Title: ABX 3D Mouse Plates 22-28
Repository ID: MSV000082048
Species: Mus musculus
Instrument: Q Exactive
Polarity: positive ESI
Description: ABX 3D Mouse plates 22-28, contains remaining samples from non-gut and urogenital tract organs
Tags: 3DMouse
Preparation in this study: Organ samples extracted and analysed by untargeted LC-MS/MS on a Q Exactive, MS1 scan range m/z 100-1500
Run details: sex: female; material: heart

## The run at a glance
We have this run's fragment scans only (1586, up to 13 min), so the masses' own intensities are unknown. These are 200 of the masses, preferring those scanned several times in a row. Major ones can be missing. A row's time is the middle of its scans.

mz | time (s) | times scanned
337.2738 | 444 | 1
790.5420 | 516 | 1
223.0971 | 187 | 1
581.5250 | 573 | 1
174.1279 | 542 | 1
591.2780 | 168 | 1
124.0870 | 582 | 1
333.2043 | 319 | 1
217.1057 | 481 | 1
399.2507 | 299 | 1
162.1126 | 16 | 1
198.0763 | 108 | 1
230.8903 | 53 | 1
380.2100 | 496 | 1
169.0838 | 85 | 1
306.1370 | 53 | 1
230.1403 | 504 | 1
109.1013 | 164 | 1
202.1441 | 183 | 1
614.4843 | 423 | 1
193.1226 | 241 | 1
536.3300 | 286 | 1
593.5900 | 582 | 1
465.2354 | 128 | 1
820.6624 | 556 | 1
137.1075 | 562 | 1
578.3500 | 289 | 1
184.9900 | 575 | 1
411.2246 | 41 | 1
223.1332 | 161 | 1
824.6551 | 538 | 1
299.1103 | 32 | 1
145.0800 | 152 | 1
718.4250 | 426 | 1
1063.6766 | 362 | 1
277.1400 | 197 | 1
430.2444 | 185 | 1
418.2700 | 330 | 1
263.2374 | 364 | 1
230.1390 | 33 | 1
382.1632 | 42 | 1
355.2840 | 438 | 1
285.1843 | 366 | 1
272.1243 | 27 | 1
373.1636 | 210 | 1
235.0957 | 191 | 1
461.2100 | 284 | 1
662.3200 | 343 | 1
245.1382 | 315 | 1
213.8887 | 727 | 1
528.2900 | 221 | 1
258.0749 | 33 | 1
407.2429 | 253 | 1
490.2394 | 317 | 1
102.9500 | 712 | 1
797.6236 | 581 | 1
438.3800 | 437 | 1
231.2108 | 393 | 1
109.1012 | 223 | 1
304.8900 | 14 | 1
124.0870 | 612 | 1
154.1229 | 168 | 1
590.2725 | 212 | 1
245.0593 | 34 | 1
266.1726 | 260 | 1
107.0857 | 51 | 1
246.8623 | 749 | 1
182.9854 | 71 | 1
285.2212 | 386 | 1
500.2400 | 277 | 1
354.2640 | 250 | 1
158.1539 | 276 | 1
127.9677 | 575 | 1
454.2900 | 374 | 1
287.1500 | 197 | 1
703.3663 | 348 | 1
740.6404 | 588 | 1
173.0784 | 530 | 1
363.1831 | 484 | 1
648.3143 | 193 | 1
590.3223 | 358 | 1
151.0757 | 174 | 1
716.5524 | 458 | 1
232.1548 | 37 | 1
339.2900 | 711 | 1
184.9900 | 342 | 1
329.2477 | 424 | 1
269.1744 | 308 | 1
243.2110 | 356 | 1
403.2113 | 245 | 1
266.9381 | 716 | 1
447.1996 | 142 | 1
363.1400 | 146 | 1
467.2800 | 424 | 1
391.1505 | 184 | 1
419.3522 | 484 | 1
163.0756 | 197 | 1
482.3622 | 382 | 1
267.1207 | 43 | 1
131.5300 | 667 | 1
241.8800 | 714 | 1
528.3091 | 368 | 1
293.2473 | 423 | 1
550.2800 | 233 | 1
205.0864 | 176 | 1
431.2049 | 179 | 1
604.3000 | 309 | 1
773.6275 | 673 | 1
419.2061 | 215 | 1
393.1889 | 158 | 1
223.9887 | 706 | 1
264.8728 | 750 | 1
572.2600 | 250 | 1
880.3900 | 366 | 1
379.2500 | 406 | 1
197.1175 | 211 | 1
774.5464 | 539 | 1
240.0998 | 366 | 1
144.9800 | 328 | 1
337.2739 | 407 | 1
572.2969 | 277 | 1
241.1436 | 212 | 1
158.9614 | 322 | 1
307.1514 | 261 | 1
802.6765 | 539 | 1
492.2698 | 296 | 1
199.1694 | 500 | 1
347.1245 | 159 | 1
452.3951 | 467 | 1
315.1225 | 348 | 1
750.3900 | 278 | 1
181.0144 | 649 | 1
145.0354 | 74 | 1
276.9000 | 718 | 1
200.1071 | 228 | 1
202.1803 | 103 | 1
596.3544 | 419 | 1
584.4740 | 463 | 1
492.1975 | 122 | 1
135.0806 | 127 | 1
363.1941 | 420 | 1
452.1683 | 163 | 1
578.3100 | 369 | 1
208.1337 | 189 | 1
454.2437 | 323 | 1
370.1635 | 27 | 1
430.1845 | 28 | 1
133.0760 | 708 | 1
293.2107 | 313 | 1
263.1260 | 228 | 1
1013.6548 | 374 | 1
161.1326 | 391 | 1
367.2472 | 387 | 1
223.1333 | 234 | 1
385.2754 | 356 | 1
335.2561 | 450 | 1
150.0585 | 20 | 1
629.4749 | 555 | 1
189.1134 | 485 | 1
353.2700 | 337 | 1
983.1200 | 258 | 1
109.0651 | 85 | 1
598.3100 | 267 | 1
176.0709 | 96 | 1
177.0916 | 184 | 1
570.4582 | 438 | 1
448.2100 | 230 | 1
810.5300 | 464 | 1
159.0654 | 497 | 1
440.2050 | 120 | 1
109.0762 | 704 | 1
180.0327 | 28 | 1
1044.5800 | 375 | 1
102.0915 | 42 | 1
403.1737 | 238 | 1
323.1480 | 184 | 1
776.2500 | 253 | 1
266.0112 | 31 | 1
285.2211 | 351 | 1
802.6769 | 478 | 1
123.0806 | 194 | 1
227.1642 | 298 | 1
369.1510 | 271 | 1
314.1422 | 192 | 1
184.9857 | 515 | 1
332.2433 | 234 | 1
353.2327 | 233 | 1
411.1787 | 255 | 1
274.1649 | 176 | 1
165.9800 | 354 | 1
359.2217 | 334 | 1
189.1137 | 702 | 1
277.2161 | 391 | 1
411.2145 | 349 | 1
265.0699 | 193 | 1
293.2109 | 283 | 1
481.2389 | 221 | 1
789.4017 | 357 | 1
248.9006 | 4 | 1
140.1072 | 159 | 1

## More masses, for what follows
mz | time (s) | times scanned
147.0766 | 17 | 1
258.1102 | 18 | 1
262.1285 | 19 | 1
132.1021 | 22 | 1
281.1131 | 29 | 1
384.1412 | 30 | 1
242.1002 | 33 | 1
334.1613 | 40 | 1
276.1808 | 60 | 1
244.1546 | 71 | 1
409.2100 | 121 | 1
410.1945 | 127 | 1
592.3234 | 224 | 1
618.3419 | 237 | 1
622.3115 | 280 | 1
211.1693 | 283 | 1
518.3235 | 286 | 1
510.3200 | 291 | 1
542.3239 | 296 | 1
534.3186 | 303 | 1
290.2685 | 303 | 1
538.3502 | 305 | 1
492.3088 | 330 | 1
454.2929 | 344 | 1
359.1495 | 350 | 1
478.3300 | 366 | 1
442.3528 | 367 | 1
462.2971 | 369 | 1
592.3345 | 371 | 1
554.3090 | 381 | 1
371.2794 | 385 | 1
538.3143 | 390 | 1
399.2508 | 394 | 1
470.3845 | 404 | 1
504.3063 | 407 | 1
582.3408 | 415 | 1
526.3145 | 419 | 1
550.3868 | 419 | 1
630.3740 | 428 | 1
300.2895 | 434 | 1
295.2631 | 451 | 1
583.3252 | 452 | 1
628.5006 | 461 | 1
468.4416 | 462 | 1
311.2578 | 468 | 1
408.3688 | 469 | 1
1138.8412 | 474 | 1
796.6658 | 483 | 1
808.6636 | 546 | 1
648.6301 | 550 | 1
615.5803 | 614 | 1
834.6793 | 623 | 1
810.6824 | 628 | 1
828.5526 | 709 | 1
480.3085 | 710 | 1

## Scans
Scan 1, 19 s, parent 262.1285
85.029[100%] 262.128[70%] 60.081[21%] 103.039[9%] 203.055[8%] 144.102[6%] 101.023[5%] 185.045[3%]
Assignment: [M+H]+ of CAR 4:1;O2, C11H19NO6; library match, given at the level the spectrum supports.

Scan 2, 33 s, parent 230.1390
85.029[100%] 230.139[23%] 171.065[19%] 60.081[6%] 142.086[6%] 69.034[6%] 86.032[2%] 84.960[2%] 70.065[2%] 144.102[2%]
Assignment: Fragments are those of a acylcarnitine. Mass fits CAR 4:1, C11H19NO4, as [M+H]+.

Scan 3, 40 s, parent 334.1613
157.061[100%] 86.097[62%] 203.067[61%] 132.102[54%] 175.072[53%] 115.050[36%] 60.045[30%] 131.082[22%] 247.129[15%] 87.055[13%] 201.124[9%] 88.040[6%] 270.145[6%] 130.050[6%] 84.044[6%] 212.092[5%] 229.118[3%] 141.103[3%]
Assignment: Mass differences fit C8H13NO5 to 131.082. Tentatively Ser-Asp-Leu, CC(C)CC(NC(=O)C(CC(=O)O)NC(=O)C(N)CO)C(=O)O or a related isomer (C13H23N3O7, [M+H]+). Confidence 0.51.
Candidates for C13H23N3O7 [M+H]+, with the chance of each: 23% Ser-Asp-Leu, CC(C)CC(NC(=O)C(CC(=O)O)NC(=O)C(N)CO)C(=O)O | 8% Ser-Asp-Ile, CCC(C)C(NC(=O)C(CC(=O)O)NC(=O)C(N)CO)C(=O)O | 69% not listed

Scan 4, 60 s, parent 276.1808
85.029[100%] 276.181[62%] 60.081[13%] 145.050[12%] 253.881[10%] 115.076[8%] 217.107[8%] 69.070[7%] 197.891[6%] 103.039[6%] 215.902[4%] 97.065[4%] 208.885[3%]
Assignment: Level 3: CAR 6:0;O | C13H25NO5 | [M+H]+. Only the carbons, unsaturation and extra oxygens of the chain are known.

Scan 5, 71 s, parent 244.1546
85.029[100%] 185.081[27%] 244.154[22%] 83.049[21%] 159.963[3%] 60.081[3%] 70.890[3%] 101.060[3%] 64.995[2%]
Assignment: [M]+ of CAR 5:1, C12H22NO4; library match, given at the level the spectrum supports.

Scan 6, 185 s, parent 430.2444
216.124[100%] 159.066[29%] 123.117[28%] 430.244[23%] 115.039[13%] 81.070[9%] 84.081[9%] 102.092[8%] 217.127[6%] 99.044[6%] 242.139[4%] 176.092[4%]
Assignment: [M+H]+ of C21H35NO8, probably COC(=O)CCC(=O)OCCN1C(C)(C)CC(OC(=O)CCC(=O)OC)CC1(C)C. Confidence 0.78. Class: Carboxylic acids and derivatives.
Candidates for C21H35NO8 [M+H]+, with the chance of each: 78% COC(=O)CCC(=O)OCCN1C(C)(C)CC(OC(=O)CCC(=O)OC)CC1(C)C | 22% not listed

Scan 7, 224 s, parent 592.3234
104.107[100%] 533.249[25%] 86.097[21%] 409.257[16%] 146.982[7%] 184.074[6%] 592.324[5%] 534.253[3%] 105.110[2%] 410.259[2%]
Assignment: Mass differences fit C3H9N to 533.249. Tentatively the lipid LPC 18:1;O3 (C26H52NO10P, [M+Na]+). Confidence 0.55.

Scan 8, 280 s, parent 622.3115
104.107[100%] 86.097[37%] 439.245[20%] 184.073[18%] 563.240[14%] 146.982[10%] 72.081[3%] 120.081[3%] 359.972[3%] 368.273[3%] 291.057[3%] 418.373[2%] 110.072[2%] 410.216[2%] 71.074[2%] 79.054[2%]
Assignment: Mass differences fit C3H9N to 563.240. Tentatively the lipid PC 22:5;O (C30H50NO9P, [M+Na]+). Confidence 0.63.

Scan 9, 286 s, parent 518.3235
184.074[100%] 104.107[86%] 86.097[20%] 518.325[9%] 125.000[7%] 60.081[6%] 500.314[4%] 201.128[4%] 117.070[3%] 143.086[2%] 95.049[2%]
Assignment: lysophosphatidylcholine; LPC 18:3; C26H48NO7P; [M+H]+.

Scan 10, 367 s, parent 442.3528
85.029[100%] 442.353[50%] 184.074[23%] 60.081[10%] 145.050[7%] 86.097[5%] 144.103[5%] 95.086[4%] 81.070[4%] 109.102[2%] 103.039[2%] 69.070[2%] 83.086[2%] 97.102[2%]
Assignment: Fragments are those of a acylcarnitine. Mass fits CAR 18:1;O, C25H47NO5, as [M+H]+. The places of the oxygens and of any double bond are not determined.

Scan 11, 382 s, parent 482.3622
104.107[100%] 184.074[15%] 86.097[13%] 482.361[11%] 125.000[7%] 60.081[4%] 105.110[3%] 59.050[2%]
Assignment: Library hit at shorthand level: LPC O-16:0 | C24H52NO6P | [M+H]+. The spectrum gives chain length, not branching or attachment site.

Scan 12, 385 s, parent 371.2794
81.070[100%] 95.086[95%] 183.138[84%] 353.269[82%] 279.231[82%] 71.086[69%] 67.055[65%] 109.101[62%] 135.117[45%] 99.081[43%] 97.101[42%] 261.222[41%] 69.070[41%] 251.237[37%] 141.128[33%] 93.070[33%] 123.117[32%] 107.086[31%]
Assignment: Mass differences fit H2O to 353.269. Tentatively the lipid MG 18:2;O (C21H38O5, [M+H]+). Confidence 0.55.

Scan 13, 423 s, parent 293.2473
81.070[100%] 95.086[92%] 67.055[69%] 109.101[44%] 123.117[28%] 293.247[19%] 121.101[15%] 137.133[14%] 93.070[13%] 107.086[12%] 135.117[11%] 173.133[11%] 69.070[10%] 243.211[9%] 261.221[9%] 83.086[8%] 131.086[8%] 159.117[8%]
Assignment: Tentatively the lipid FA 18:3 methyl ester (C19H32O2, [M+H]+). Confidence 0.59.

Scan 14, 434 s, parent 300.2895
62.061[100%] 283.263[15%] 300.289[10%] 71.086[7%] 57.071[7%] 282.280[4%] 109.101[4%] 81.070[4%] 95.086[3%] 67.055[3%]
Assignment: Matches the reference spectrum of Palmitoylethanolamide. Formula C18H37NO2, ion [M+H]+, structure CCCCCCCCCCCCCCCC(=O)NCCO. Lipid shorthand: NAE 16:0. Chain, branch and double-bond positions are not determined.

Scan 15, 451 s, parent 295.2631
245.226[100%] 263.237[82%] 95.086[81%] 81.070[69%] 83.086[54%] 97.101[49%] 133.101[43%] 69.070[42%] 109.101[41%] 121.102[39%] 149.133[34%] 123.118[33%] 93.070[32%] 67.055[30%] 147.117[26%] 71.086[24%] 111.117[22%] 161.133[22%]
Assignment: Mass differences fit CH4O to 263.237. Tentatively the lipid FA 18:1;O methyl ester (C19H36O3, [M+H-H2O]+). Confidence 0.65.

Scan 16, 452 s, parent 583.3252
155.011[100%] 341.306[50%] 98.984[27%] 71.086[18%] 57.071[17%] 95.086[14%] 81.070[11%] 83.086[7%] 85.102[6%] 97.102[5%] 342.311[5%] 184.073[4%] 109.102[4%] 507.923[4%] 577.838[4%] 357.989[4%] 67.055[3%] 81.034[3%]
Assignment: Probably LPI 18:0, C27H53O12P, as [M+H-H2O]+. Confidence 0.82.

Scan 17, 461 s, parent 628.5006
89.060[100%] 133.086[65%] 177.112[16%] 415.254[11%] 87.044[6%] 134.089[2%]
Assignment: Tentatively CCCCCCCCCCCCCCOCCOCCOCCOCCOCCOCCOCCOCCOCCO or a related isomer (C32H66O10, [M+NH4]+). Confidence 0.66.

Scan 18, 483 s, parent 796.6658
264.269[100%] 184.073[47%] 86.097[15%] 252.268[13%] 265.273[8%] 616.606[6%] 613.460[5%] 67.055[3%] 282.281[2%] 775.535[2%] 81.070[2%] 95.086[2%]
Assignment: The fragments point to hexosylceramide: HexCer 18:1;O2/23:1, C47H89NO8, [M+H]+. Double-bond positions are not determined.

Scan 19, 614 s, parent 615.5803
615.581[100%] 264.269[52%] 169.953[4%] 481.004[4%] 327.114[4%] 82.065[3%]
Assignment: [M+Na]+ of C38H76N2O2; probably CCCCCCCCCCCCCCCCCC(=O)NCCNC(=O)CCCCCCCCCCCCCCCCC or a near isomer. This ion alone may not settle the call. Confidence 0.71.

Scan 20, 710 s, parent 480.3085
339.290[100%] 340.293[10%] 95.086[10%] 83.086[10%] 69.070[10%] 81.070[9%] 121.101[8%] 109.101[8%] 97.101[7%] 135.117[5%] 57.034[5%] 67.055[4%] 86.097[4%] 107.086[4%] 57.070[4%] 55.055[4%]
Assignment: LPE 18:1, C23H46NO7P, [M+H]+; lysophosphatidylethanolamine by its class-specific fragments. Double-bond position and branching are not determined.

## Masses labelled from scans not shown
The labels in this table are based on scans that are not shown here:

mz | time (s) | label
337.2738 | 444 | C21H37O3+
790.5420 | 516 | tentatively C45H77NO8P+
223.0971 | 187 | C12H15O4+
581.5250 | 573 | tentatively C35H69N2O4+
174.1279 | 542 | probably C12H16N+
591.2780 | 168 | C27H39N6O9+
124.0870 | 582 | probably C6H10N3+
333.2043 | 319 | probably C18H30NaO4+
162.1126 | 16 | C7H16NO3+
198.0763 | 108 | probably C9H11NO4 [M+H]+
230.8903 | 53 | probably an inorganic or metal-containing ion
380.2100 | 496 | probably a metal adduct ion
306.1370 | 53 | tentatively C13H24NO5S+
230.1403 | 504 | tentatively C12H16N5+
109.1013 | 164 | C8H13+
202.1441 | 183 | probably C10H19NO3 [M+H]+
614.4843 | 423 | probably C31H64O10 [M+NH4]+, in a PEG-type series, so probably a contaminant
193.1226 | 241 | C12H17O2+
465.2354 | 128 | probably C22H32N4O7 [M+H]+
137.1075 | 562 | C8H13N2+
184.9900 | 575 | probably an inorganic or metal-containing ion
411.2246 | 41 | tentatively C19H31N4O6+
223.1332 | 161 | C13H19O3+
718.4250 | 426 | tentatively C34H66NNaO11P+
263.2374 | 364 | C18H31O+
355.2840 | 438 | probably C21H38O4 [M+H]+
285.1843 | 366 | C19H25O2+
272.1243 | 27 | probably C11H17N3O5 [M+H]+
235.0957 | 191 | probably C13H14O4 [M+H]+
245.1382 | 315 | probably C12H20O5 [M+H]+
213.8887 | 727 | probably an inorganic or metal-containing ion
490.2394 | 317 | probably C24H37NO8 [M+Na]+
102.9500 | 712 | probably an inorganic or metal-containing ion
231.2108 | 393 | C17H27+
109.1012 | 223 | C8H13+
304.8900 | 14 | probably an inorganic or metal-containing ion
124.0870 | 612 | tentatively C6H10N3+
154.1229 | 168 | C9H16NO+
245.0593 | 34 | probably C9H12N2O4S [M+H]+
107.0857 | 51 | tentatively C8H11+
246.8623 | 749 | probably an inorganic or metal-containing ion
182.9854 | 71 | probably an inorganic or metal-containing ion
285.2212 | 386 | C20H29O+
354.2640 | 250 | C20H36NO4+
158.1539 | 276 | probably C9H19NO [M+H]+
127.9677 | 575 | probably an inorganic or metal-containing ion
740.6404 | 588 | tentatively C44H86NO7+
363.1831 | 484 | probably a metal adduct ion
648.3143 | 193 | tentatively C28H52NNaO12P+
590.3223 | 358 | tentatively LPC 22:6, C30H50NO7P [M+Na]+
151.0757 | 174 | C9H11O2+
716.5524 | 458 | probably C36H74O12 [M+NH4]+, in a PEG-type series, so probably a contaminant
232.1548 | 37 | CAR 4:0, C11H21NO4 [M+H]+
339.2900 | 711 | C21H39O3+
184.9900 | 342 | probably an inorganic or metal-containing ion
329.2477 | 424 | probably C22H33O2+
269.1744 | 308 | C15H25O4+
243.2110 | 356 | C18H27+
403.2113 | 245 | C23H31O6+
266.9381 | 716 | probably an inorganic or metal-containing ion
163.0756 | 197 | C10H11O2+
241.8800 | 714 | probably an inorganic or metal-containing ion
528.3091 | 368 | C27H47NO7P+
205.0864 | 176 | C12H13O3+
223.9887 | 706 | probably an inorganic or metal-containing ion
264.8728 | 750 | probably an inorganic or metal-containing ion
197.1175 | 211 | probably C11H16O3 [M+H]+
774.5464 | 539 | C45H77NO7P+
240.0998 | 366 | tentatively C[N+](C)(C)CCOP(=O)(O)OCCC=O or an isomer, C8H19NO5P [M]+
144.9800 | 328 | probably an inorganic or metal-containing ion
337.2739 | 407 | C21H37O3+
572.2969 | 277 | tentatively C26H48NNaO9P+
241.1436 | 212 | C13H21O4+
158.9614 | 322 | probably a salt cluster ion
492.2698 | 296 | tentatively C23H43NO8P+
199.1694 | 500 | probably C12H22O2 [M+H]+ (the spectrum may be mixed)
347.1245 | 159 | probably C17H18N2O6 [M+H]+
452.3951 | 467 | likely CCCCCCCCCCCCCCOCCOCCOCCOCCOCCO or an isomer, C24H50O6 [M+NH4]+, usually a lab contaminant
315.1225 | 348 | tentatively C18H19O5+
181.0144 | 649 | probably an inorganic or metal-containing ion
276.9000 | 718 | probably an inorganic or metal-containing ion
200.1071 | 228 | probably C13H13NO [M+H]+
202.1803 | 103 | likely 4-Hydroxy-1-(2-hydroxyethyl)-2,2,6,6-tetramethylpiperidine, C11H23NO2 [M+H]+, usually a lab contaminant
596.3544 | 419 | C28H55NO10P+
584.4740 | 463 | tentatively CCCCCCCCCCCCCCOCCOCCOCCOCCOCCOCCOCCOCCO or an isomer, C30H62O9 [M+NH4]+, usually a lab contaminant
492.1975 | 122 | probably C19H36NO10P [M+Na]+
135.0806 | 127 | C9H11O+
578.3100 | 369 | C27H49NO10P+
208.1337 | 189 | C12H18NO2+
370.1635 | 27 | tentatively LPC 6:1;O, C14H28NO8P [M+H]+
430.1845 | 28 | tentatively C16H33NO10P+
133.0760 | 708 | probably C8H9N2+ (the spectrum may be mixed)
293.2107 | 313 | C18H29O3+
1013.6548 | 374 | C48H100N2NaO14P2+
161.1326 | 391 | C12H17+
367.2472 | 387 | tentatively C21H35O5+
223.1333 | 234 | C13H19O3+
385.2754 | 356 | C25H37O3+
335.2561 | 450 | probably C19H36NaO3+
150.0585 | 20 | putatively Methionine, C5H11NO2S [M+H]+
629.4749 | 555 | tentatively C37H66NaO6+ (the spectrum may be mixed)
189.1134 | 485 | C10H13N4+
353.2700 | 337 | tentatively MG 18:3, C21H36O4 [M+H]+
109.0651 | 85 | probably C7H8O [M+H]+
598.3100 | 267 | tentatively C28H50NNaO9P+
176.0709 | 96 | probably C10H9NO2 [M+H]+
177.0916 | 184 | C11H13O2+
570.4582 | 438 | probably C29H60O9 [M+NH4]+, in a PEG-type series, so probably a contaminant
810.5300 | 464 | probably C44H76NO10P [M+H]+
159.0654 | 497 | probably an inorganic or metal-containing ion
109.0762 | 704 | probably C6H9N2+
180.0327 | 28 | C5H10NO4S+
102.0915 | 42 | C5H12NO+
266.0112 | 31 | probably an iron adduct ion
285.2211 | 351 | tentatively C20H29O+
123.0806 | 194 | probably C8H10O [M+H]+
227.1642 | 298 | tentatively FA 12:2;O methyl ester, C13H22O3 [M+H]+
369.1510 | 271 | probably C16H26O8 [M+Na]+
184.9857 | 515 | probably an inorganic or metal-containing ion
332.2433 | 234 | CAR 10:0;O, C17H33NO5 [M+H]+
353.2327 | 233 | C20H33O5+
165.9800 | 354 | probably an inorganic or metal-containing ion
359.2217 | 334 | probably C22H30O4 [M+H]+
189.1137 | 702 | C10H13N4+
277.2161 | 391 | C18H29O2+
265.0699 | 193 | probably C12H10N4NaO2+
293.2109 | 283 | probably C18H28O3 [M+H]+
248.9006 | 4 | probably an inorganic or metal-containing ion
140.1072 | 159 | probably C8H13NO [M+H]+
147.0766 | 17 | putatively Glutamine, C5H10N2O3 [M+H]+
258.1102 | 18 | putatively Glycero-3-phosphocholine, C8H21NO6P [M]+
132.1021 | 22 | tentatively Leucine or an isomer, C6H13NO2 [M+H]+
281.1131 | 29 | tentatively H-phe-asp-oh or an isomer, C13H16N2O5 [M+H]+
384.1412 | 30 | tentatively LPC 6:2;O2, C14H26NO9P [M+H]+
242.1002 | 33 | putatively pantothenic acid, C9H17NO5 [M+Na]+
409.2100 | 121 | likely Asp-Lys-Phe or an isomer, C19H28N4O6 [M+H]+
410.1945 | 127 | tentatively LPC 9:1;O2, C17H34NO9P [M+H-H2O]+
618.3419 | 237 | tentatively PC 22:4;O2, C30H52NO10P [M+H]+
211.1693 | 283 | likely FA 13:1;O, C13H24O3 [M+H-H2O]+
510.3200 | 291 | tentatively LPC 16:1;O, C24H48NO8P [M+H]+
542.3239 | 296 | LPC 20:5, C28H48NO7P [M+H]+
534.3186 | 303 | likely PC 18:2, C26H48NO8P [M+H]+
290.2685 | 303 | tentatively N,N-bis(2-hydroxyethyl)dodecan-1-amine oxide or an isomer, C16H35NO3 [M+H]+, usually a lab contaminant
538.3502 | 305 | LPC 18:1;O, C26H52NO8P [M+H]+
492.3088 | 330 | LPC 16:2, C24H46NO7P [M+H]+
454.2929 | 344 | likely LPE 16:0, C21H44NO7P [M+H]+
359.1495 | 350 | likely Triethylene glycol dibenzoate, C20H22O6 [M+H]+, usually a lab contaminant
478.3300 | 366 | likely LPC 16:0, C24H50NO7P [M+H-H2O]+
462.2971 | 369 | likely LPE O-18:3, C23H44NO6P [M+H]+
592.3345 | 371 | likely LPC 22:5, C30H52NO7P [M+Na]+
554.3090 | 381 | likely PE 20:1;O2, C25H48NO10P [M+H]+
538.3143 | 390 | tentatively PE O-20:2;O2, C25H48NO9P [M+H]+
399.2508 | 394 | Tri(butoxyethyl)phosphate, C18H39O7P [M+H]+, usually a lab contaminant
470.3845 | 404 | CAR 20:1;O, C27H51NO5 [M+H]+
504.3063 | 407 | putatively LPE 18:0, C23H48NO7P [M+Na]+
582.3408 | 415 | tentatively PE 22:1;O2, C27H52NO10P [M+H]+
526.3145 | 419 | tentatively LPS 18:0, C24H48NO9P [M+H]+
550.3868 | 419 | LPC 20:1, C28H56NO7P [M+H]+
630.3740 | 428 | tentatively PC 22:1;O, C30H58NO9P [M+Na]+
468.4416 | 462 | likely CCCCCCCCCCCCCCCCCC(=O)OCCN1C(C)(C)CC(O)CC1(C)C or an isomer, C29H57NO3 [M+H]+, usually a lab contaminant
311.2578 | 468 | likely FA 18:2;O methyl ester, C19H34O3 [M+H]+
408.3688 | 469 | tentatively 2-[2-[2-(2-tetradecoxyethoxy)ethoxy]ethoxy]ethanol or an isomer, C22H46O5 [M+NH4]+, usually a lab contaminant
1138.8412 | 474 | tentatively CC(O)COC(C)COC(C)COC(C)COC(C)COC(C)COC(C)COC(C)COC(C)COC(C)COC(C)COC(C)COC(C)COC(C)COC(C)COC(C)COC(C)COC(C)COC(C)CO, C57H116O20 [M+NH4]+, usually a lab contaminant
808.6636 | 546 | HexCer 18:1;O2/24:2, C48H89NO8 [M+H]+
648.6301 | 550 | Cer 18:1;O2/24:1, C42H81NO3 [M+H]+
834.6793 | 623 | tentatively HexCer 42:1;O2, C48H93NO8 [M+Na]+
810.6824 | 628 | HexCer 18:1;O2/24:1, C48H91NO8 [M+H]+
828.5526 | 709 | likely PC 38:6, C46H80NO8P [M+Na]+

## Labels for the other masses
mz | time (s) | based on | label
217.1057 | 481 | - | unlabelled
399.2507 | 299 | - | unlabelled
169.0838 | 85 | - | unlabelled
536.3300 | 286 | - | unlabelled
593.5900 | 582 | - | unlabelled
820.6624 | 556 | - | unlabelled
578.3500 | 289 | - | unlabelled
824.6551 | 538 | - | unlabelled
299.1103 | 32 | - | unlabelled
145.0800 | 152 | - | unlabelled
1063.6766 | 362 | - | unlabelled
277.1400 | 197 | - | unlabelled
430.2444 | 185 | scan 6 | likely COC(=O)CCC(=O)OCCN1C(C)(C)CC(OC(=O)CCC(=O)OC)CC1(C)C, C21H35NO8 [M+H]+, usually a lab contaminant
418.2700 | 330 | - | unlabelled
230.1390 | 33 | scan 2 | CAR 4:1, C11H19NO4 [M+H]+
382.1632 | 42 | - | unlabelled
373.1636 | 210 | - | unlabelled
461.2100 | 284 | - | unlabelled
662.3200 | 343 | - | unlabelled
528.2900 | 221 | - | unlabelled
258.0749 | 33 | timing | probably [M+K]+ of the molecule that gives 242.1002 (putatively pantothenic acid)
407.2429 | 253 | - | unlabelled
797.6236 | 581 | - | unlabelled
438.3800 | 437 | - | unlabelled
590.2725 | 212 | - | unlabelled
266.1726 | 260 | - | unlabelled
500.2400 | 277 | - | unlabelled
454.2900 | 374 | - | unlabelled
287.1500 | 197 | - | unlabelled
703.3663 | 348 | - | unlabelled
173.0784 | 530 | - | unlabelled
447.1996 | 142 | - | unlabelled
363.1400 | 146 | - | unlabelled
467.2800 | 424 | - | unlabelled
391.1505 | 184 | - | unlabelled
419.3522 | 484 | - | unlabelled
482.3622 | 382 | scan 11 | putatively LPC O-16:0, C24H52NO6P [M+H]+
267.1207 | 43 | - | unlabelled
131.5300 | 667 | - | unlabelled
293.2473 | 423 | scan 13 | tentatively FA 18:3 methyl ester, C19H32O2 [M+H]+
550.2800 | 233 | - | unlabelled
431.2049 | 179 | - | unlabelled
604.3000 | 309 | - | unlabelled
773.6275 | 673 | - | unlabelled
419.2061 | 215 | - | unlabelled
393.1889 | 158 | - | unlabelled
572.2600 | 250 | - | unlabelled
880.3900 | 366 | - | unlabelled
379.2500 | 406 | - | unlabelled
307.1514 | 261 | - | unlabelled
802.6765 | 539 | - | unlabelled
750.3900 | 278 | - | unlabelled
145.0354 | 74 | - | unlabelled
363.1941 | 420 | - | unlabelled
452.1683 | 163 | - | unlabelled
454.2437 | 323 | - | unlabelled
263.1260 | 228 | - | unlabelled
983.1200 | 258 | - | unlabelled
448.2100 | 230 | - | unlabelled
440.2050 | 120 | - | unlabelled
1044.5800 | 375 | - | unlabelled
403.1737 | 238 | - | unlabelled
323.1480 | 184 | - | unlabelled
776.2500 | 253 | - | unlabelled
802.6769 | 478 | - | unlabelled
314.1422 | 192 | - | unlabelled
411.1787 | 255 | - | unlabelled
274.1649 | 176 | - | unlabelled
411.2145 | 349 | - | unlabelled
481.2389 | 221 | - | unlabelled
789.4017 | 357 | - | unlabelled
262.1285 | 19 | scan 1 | putatively CAR 4:1;O2, C11H19NO6 [M+H]+
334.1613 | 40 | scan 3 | tentatively Ser-Asp-Leu or an isomer, C13H23N3O7 [M+H]+
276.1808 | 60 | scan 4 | CAR 6:0;O, C13H25NO5 [M+H]+
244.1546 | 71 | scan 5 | putatively CAR 5:1, C12H22NO4 [M]+
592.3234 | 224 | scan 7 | tentatively LPC 18:1;O3, C26H52NO10P [M+Na]+
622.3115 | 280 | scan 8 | tentatively PC 22:5;O, C30H50NO9P [M+Na]+
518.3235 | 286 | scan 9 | LPC 18:3, C26H48NO7P [M+H]+
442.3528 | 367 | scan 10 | CAR 18:1;O, C25H47NO5 [M+H]+
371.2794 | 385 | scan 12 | tentatively MG 18:2;O, C21H38O5 [M+H]+
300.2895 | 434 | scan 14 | putatively Palmitoylethanolamide or an isomer, C18H37NO2 [M+H]+
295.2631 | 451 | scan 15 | tentatively FA 18:1;O methyl ester, C19H36O3 [M+H-H2O]+
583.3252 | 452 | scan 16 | likely LPI 18:0, C27H53O12P [M+H-H2O]+
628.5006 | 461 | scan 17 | tentatively CCCCCCCCCCCCCCOCCOCCOCCOCCOCCOCCOCCOCCOCCO or an isomer, C32H66O10 [M+NH4]+, usually a lab contaminant
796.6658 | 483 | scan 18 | HexCer 18:1;O2/23:1, C47H89NO8 [M+H]+
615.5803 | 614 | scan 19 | likely CCCCCCCCCCCCCCCCCC(=O)NCCNC(=O)CCCCCCCCCCCCCCCCC or an isomer, C38H76N2O2 [M+Na]+, usually a lab contaminant
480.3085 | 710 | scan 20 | LPE 18:1, C23H46NO7P [M+H]+

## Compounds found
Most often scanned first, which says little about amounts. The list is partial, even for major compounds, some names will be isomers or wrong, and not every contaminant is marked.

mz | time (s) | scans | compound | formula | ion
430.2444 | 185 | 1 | likely COC(=O)CCC(=O)OCCN1C(C)(C)CC(OC(=O)CCC(=O)OC)CC1(C)C, usually a lab contaminant | C21H35NO8 | [M+H]+
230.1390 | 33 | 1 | CAR 4:1 | C11H19NO4 | [M+H]+
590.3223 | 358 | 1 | tentatively LPC 22:6 | C30H50NO7P | [M+Na]+
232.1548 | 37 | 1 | CAR 4:0 | C11H21NO4 | [M+H]+
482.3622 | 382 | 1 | putatively LPC O-16:0 | C24H52NO6P | [M+H]+
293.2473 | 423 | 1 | tentatively FA 18:3 methyl ester | C19H32O2 | [M+H]+
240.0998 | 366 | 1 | tentatively C[N+](C)(C)CCOP(=O)(O)OCCC=O or an isomer | C8H19NO5P | [M]+
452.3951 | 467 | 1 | likely CCCCCCCCCCCCCCOCCOCCOCCOCCOCCO or an isomer, usually a lab contaminant | C24H50O6 | [M+NH4]+
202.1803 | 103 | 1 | likely 4-Hydroxy-1-(2-hydroxyethyl)-2,2,6,6-tetramethylpiperidine, usually a lab contaminant | C11H23NO2 | [M+H]+
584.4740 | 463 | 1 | tentatively CCCCCCCCCCCCCCOCCOCCOCCOCCOCCOCCOCCOCCO or an isomer, usually a lab contaminant | C30H62O9 | [M+NH4]+
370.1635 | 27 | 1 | tentatively LPC 6:1;O | C14H28NO8P | [M+H]+
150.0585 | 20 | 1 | putatively Methionine | C5H11NO2S | [M+H]+
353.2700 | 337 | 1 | tentatively MG 18:3 | C21H36O4 | [M+H]+
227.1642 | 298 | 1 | tentatively FA 12:2;O methyl ester | C13H22O3 | [M+H]+
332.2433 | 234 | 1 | CAR 10:0;O | C17H33NO5 | [M+H]+
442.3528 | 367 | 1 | CAR 18:1;O | C25H47NO5 | [M+H]+
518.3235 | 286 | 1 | LPC 18:3 | C26H48NO7P | [M+H]+
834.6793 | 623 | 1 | tentatively HexCer 42:1;O2 | C48H93NO8 | [M+Na]+
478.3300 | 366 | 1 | likely LPC 16:0 | C24H50NO7P | [M+H-H2O]+
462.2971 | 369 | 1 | likely LPE O-18:3 | C23H44NO6P | [M+H]+
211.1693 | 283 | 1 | likely FA 13:1;O | C13H24O3 | [M+H-H2O]+
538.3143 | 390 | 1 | tentatively PE O-20:2;O2 | C25H48NO9P | [M+H]+
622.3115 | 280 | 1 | tentatively PC 22:5;O | C30H50NO9P | [M+Na]+
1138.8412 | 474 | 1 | tentatively CC(O)COC(C)COC(C)COC(C)COC(C)COC(C)COC(C)COC(C)COC(C)COC(C)COC(C)COC(C)COC(C)COC(C)COC(C)COC(C)COC(C)COC(C)COC(C)CO, usually a lab contaminant | C57H116O20 | [M+NH4]+
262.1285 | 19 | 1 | putatively CAR 4:1;O2 | C11H19NO6 | [M+H]+
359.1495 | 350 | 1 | likely Triethylene glycol dibenzoate, usually a lab contaminant | C20H22O6 | [M+H]+
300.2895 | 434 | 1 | putatively Palmitoylethanolamide or an isomer | C18H37NO2 | [M+H]+
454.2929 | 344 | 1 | likely LPE 16:0 | C21H44NO7P | [M+H]+
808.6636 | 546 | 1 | HexCer 18:1;O2/24:2 | C48H89NO8 | [M+H]+
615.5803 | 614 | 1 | likely CCCCCCCCCCCCCCCCCC(=O)NCCNC(=O)CCCCCCCCCCCCCCCCC or an isomer, usually a lab contaminant | C38H76N2O2 | [M+Na]+
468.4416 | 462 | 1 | likely CCCCCCCCCCCCCCCCCC(=O)OCCN1C(C)(C)CC(O)CC1(C)C or an isomer, usually a lab contaminant | C29H57NO3 | [M+H]+
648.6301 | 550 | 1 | Cer 18:1;O2/24:1 | C42H81NO3 | [M+H]+
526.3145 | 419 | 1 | tentatively LPS 18:0 | C24H48NO9P | [M+H]+
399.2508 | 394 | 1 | Tri(butoxyethyl)phosphate, usually a lab contaminant | C18H39O7P | [M+H]+
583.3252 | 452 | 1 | likely LPI 18:0 | C27H53O12P | [M+H-H2O]+
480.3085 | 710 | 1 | LPE 18:1 | C23H46NO7P | [M+H]+
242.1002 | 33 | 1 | putatively pantothenic acid | C9H17NO5 | [M+Na]+
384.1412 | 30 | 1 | tentatively LPC 6:2;O2 | C14H26NO9P | [M+H]+
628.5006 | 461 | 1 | tentatively CCCCCCCCCCCCCCOCCOCCOCCOCCOCCOCCOCCOCCOCCO or an isomer, usually a lab contaminant | C32H66O10 | [M+NH4]+
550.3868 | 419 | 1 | LPC 20:1 | C28H56NO7P | [M+H]+
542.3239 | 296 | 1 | LPC 20:5 | C28H48NO7P | [M+H]+
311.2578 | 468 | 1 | likely FA 18:2;O methyl ester | C19H34O3 | [M+H]+
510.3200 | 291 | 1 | tentatively LPC 16:1;O | C24H48NO8P | [M+H]+
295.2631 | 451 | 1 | tentatively FA 18:1;O methyl ester | C19H36O3 | [M+H-H2O]+
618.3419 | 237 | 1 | tentatively PC 22:4;O2 | C30H52NO10P | [M+H]+
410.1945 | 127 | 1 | tentatively LPC 9:1;O2 | C17H34NO9P | [M+H-H2O]+
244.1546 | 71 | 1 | putatively CAR 5:1 | C12H22NO4 | [M]+
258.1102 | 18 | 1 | putatively Glycero-3-phosphocholine | C8H21NO6P | [M]+
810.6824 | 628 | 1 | HexCer 18:1;O2/24:1 | C48H91NO8 | [M+H]+
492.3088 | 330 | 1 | LPC 16:2 | C24H46NO7P | [M+H]+
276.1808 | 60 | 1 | CAR 6:0;O | C13H25NO5 | [M+H]+
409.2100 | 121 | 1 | likely Asp-Lys-Phe or an isomer | C19H28N4O6 | [M+H]+
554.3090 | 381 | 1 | likely PE 20:1;O2 | C25H48NO10P | [M+H]+
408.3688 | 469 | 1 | tentatively 2-[2-[2-(2-tetradecoxyethoxy)ethoxy]ethoxy]ethanol or an isomer, usually a lab contaminant | C22H46O5 | [M+NH4]+
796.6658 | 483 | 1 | HexCer 18:1;O2/23:1 | C47H89NO8 | [M+H]+
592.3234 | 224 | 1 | tentatively LPC 18:1;O3 | C26H52NO10P | [M+Na]+
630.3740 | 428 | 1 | tentatively PC 22:1;O | C30H58NO9P | [M+Na]+
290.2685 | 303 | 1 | tentatively N,N-bis(2-hydroxyethyl)dodecan-1-amine oxide or an isomer, usually a lab contaminant | C16H35NO3 | [M+H]+
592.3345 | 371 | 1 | likely LPC 22:5 | C30H52NO7P | [M+Na]+
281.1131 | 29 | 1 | tentatively H-phe-asp-oh or an isomer | C13H16N2O5 | [M+H]+
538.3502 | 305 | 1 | LPC 18:1;O | C26H52NO8P | [M+H]+
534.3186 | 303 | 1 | likely PC 18:2 | C26H48NO8P | [M+H]+
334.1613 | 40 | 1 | tentatively Ser-Asp-Leu or an isomer | C13H23N3O7 | [M+H]+
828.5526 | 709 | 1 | likely PC 38:6 | C46H80NO8P | [M+Na]+
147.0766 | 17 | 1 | putatively Glutamine | C5H10N2O3 | [M+H]+
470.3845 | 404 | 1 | CAR 20:1;O | C27H51NO5 | [M+H]+
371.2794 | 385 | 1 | tentatively MG 18:2;O | C21H38O5 | [M+H]+
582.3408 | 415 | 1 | tentatively PE 22:1;O2 | C27H52NO10P | [M+H]+
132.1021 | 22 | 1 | tentatively Leucine or an isomer | C6H13NO2 | [M+H]+
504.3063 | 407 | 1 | putatively LPE 18:0 | C23H48NO7P | [M+Na]+